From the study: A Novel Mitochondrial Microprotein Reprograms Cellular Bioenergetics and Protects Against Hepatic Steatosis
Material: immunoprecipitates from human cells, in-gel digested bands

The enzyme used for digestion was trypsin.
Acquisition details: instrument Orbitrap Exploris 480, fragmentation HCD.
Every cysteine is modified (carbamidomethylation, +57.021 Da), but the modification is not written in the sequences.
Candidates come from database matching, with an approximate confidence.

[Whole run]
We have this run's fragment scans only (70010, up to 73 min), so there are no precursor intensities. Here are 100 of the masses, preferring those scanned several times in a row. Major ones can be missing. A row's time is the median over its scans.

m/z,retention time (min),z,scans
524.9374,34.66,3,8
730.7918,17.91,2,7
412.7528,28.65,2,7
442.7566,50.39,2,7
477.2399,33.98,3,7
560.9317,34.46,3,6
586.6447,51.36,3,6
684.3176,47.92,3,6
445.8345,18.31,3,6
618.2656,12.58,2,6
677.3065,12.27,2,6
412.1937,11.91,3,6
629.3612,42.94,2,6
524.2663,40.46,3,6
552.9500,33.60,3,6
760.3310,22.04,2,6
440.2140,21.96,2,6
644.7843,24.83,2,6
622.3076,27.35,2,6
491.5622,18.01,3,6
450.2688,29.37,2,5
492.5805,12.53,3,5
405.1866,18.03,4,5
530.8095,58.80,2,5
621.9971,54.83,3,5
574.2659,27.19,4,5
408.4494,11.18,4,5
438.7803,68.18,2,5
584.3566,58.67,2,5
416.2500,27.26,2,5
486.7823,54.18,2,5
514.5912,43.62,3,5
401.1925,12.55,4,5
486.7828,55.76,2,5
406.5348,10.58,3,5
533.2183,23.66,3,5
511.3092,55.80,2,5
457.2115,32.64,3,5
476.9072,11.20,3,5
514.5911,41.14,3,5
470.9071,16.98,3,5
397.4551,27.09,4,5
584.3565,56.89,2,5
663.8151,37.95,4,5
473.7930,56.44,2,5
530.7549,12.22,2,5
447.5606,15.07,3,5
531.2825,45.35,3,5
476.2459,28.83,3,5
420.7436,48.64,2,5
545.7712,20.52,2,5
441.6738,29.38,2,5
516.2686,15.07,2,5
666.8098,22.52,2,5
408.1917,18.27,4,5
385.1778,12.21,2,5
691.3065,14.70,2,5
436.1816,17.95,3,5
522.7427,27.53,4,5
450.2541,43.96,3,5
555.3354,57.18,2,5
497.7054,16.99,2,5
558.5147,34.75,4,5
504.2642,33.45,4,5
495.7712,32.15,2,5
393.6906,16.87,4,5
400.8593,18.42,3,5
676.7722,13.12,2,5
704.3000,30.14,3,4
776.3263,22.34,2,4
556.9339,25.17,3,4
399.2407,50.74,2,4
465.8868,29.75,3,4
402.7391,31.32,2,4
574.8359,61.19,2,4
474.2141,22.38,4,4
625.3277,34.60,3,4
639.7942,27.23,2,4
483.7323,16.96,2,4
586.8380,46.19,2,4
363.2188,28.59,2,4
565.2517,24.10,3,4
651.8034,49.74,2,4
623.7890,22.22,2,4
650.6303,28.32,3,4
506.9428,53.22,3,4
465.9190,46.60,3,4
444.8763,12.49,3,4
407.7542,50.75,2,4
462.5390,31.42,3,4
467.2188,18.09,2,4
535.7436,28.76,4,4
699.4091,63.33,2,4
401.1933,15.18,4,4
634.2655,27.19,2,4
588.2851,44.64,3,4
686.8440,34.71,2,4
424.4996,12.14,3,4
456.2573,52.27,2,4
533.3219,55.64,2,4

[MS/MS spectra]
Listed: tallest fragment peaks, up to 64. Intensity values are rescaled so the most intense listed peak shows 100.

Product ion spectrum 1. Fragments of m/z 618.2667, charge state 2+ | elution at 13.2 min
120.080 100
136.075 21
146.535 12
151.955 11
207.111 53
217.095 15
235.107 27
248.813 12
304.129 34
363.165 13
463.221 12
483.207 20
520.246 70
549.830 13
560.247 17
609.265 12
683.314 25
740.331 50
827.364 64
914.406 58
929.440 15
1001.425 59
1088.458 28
Peak identities: imm F at 120.080 | imm Y at 136.075 | a2 at 207.111 | b2-H2O at 217.095 | b2 at 235.107 | b3-H2O at 304.129 | y5 at 463.221 | y6 at 520.246 | prec-H2O++ at 609.265 | y7 at 683.314 | y8 at 740.331 | y9 at 827.364 | y11 at 1001.425 | y12 at 1088.458
Peptide call: FSSSSGYGGGSSR 99%
From: Keratin, type I cytoskeletal 9 (KRT9, P35527) (or a close relative), a common contaminant

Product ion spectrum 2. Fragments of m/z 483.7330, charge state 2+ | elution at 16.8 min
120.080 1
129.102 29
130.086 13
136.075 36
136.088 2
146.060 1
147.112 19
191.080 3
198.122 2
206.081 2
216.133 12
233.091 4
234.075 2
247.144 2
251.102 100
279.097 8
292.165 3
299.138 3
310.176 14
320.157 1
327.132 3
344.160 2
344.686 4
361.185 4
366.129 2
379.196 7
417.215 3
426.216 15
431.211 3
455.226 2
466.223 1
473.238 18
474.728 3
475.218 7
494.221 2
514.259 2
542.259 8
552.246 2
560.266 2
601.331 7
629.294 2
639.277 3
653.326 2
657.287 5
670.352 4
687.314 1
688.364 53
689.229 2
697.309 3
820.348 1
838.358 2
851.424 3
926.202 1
Peak identities: y1-H2O at 129.102 | y1-NH3 at 130.086 | imm Y at 136.075 | y1 at 147.112 | internal SK-H2O at 198.122 | internal SK at 216.133 | a2 at 251.102 | b2 at 279.097 | y2-H2O at 292.165 | internal YY-CO at 299.138 | y2 at 310.176 | internal YY at 327.132 | y5++ at 344.686 | internal YSK-H2O at 361.185 | b3 at 366.129 | internal YSK at 379.196 | y6-H2O++ at 417.215 | y6++ at 426.216 | y3-H2O at 455.226 | y3 at 473.238 | prec-H2O++ at 474.728 | prec-NH3++ at 475.218 | b4 at 494.221 | internal YSKY at 542.259 | y4 at 601.331 | a5 at 629.294 | b5-H2O at 639.277 | b5 at 657.287 | y5-H2O at 670.352 | y5 at 688.364 | b6 at 820.348 | y6 at 851.424
Peptide call: DYSKYYK 99%
From: Keratin, type I cytoskeletal 10 (KRT10, P13645) (or a close relative), a common contaminant

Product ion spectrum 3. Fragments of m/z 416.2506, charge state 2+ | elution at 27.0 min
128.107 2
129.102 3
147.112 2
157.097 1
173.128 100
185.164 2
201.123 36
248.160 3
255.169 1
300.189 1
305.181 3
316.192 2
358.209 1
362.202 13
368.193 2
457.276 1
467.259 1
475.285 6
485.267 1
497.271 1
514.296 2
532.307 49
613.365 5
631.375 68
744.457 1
Peak identities: y1-H2O at 129.102 | y1 at 147.112 | internal VG at 157.097 | a2 at 173.128 | b2 at 201.123 | y2 at 248.160 | b3 at 300.189 | y3 at 305.181 | y7++ at 316.192 | y4 at 362.202 | y5-H2O at 457.276 | y5 at 475.285 | y6-H2O at 514.296 | y6 at 532.307 | y7-H2O at 613.365 | y7 at 631.375 | y8 at 744.457
Peptide call: SLVGLGGTK 99%
From: Keratin, type II cytoskeletal 2 epidermal (KRT2, P35908) (or a close relative), a common contaminant

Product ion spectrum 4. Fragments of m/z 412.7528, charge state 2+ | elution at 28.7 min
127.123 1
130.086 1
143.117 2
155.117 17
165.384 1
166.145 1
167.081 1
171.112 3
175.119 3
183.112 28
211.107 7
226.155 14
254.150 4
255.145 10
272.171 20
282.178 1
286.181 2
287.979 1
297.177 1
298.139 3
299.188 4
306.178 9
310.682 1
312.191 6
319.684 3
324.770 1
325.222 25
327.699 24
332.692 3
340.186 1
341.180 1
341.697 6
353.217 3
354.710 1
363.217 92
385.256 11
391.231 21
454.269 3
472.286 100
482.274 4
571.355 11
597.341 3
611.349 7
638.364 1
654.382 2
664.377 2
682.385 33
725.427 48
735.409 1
Peak identities: a2 at 143.117 | internal T[Dehydrated]V-CO at 155.117 | b2 at 171.112 | y1 at 175.119 | internal T[Dehydrated]V at 183.112 | a3 at 226.155 | b3 at 254.150 | y2-NH3 at 255.145 | y2 at 272.171 | y5++ at 286.181 | a4 at 325.222 | y6++ at 327.699 | internal AT[Dehydrated]VS at 341.180 | b4 at 353.217 | y7++ at 363.217 | y3 at 385.256 | y4 at 472.286 | y5 at 571.355 | y7 at 725.427
Peptide call: VAT[Dehydrated]VSLPR 90%
From: Trypsin (P00761, Sus scrofa), a common contaminant

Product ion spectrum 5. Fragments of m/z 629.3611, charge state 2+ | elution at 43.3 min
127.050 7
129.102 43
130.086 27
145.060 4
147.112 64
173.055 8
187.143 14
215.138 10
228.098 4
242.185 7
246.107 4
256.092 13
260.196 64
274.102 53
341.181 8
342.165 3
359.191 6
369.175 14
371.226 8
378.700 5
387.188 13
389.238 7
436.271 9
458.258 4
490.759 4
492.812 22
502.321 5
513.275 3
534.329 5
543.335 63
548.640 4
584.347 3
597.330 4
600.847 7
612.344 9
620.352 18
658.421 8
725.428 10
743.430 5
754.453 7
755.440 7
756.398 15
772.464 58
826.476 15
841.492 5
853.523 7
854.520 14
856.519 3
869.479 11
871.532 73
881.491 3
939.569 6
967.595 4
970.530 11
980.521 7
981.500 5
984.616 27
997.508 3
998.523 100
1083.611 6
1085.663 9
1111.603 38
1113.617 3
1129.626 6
Peak identities: y1-H2O at 129.102 | y1-NH3 at 130.086 | a2 at 145.060 | y1 at 147.112 | b2 at 173.055 | internal TL-CO at 187.143 | internal TL at 215.138 | y2-H2O at 242.185 | a3 at 246.107 | b3-H2O at 256.092 | y2 at 260.196 | b3 at 274.102 | a4 at 359.191 | b4-H2O at 369.175 | y3-H2O at 371.226 | b7++ at 378.700 | b4 at 387.188 | y3 at 389.238 | y7++ at 436.271 | b9-H2O++ at 490.759 | y8++ at 492.812 | y4 at 502.321 | internal NRIE at 513.275 | y9-H2O++ at 534.329 | y9++ at 543.335 | y10++ at 600.847 | prec-H2O++ at 620.352 | y5 at 658.421 | y6-H2O at 754.453 | y6-NH3 at 755.440 | b7 at 756.398 | y6 at 772.464 | y7-H2O at 853.523 | b8 at 869.479 | y7 at 871.532 | y8-NH3 at 967.595 | a9 at 970.530 | b9-NH3 at 981.500 | y8 at 984.616 | b9 at 998.523 | a10 at 1083.611 | y9 at 1085.663 | b10 at 1111.603
Peptide call: GDTLVNRIELK 99%
From: Green fluorescent protein (GFP, P42212, Aequorea victoria)

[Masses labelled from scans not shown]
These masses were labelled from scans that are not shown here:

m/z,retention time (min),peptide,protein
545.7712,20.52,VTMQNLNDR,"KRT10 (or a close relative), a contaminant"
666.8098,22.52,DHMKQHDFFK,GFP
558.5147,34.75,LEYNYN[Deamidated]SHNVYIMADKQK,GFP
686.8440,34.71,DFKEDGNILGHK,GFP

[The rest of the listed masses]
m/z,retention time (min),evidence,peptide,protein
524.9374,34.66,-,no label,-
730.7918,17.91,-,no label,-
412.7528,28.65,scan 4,VAT[Dehydrated]VSLPR,"Trypsin (P00761) of Sus scrofa, a contaminant"
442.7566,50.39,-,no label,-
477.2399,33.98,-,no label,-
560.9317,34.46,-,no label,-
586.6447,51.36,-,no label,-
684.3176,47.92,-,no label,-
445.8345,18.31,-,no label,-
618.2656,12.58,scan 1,FSSSSGYGGGSSR,"KRT9 (or a close relative), a contaminant"
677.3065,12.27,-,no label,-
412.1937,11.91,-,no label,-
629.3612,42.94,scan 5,GDTLVNRIELK,GFP
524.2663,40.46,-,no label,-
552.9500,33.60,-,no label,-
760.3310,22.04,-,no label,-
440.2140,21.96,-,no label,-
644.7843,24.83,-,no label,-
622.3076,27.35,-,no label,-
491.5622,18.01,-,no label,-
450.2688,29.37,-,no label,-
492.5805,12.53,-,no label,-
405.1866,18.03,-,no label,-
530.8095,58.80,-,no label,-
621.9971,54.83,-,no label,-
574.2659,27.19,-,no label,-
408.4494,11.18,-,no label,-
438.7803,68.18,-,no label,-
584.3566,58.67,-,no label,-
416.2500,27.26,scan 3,SLVGLGGTK,"KRT2 (or a close relative), a contaminant"
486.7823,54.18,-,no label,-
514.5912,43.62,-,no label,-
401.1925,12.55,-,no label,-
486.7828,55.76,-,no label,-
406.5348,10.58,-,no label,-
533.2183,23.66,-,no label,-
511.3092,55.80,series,"likely a PEG-type polymer or detergent, one of a series with steps of C2H4O",-
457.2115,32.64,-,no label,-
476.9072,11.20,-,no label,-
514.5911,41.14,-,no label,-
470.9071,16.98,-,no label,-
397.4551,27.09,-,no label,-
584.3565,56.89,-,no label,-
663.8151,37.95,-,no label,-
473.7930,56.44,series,"likely a PEG-type polymer or detergent, one of a series with steps of C2H4O",-
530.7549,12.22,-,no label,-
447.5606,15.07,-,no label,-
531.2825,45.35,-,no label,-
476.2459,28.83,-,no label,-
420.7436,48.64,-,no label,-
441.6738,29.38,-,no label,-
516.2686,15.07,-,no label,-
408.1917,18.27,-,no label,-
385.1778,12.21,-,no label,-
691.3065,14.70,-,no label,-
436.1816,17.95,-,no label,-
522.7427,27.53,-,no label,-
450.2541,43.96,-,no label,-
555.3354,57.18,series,"likely a PEG-type polymer or detergent, one of a series with steps of C2H4O",-
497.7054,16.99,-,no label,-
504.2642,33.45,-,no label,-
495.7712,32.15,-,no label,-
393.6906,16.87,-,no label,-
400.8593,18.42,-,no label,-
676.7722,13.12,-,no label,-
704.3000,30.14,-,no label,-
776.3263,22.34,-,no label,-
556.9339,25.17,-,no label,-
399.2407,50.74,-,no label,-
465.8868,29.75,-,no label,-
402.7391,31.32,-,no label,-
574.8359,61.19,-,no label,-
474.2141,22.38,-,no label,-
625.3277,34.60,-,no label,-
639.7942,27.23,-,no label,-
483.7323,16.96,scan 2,DYSKYYK,"KRT10 (or a close relative), a contaminant"
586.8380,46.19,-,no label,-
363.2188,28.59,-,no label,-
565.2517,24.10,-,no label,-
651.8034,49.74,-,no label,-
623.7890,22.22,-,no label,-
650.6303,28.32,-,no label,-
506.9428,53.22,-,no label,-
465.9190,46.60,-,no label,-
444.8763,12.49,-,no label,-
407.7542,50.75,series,"likely a PEG-type polymer or detergent, one of a series with steps of C2H4O",-
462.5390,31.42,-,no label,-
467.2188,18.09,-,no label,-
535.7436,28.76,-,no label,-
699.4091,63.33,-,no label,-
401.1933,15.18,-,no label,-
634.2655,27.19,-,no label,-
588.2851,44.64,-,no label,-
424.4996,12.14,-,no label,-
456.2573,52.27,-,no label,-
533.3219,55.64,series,"likely a PEG-type polymer or detergent, one of a series with steps of C2H4O",-

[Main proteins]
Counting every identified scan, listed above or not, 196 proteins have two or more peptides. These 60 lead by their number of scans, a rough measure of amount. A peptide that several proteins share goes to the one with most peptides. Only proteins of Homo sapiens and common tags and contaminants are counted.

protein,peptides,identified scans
"Green fluorescent protein (GFP, P42212, Aequorea victoria)",78,392
"Keratin, type II cytoskeletal 1 (KRT1, P04264), a common contaminant",50,69
"ADP/ATP translocase 2 (SLC25A5, P05141)",39,64
"Keratin, type I cytoskeletal 10 (KRT10, P13645), a common contaminant",39,63
"Desmoplakin (DSP, P15924)",41,42
"Keratin, type II cytoskeletal 2 epidermal (KRT2, P35908), a common contaminant",34,41
"Keratin, type I cytoskeletal 9 (KRT9, P35527), a common contaminant",22,38
"YTH domain-containing family protein 2 (YTHDF2, Q9Y5A9)",20,30
"ADP/ATP translocase 3 (SLC25A6, P12236)",13,23
"Keratin, type II cytoskeletal 6B (KRT6B, P04259), a common contaminant",18,21
"Keratin, type II cytoskeletal 5 (KRT5, P13647), a common contaminant",16,19
"Keratin, type I cytoskeletal 16 (KRT16, P08779), a common contaminant",16,18
"Trypsin (P00761, Sus scrofa), a common contaminant",4,18
"Small ribosomal subunit protein eS4, X isoform (RPS4X, P62701)",13,13
"Keratin, type I cytoskeletal 14 (KRT14, P02533), a common contaminant",11,13
"Small ribosomal subunit protein uS3 (RPS3, P23396)",11,12
"Actin, cytoplasmic 2 (ACTG1, P63261) (or a close relative)",10,12
"Large ribosomal subunit protein uL30 (RPL7, P18124)",10,12
"Tubulin beta-4B chain (TUBB4B, P68371)",8,12
"Filaggrin-2 (FLG2, Q5D862), a common contaminant",11,11
"Hornerin (HRNR, Q86YZ3), a common contaminant",8,11
"Tricarboxylate transport protein, mitochondrial (SLC25A1, P53007)",10,10
"Small ribosomal subunit protein RACK1 (RACK1, P63244)",10,10
"Heat shock cognate 71 kDa protein (HSPA8, P11142)",9,9
"Vimentin (VIM, P08670)",9,9
"Keratin, type II cytoskeletal 1b (KRT77, Q7Z794), a common contaminant",8,9
"Albumin (ALB, P02769, Bos taurus), a common contaminant",7,9
"Heat shock protein HSP 90-beta (HSP90AB1, P08238)",8,8
"ATP synthase F(1) complex subunit alpha, mitochondrial (ATP5F1A, P25705)",8,8
"Stress-70 protein, mitochondrial (HSPA9, P38646)",7,8
"Dermcidin (DCD, P81605), a common contaminant",7,8
"Desmoglein-1 (DSG1, Q02413), a common contaminant",7,7
"Very-long-chain enoyl-CoA reductase (TECR, Q9NZ01)",7,7
"Caspase-14 (CASP14, P31944), a common contaminant",7,7
"Small ribosomal subunit protein uS13 (RPS18, P62269)",6,7
"Prohibitin 1 (PHB1, P35232)",6,7
"Keratin, type II cytoskeletal 71 (KRT71, Q3SY84), a common contaminant",6,6
"Electrogenic aspartate/glutamate antiporter SLC25A13, mitochondrial (SLC25A13, Q9UJS0)",6,6
"Albumin (ALB, P02768)",6,6
"Keratin, type I cytoskeletal 17 (KRT17, Q04695), a common contaminant",6,6
"Probable ATP-dependent RNA helicase DDX17 (DDX17, Q92841)",6,6
"Tubulin alpha-1A chain (TUBA1A, Q71U36) (or a close relative)",6,6
"Desmocollin-1 (DSC1, Q08554), a common contaminant",5,6
"60 kDa heat shock protein, mitochondrial (HSPD1, P10809)",5,6
"Lactotransferrin (LTF, P02788)",5,6
"Distal membrane-arm assembly complex protein 2 (DMAC2, Q9NW81)",5,5
"Suprabasin (SBSN, Q6UWP8)",5,5
"Polyadenylate-binding protein 1 (PABPC1, P11940) (or a close relative)",5,5
"Prohibitin-2 (PHB2, Q99623)",5,5
"Junction plakoglobin (JUP, P14923)",5,5
"Triosephosphate isomerase (TPI1, P60174)",5,5
"Protein SCO1 homolog, mitochondrial (SCO1, O75880)",5,5
"Sideroflexin-1 (SFXN1, Q9H9B4)",4,5
"Keratin, type II cytoskeletal 6C (KRT6C, P48668) (or a close relative), a common contaminant",4,5
"Keratinocyte proline-rich protein (KPRP, Q5T749), a common contaminant",4,5
"Heat shock 70 kDa protein 1A (HSPA1A, P0DMV8)",4,5
"Keratin, type I cytoskeletal 27 (KRT27, Q7Z3Y8), a common contaminant",4,5
"Y-box-binding protein 1 (YBX1, P67809)",4,5
"ATP synthase F(1) complex subunit gamma, mitochondrial (ATP5F1C, P36542)",4,4
"Small ribosomal subunit protein eS25 (RPS25, P62851)",4,4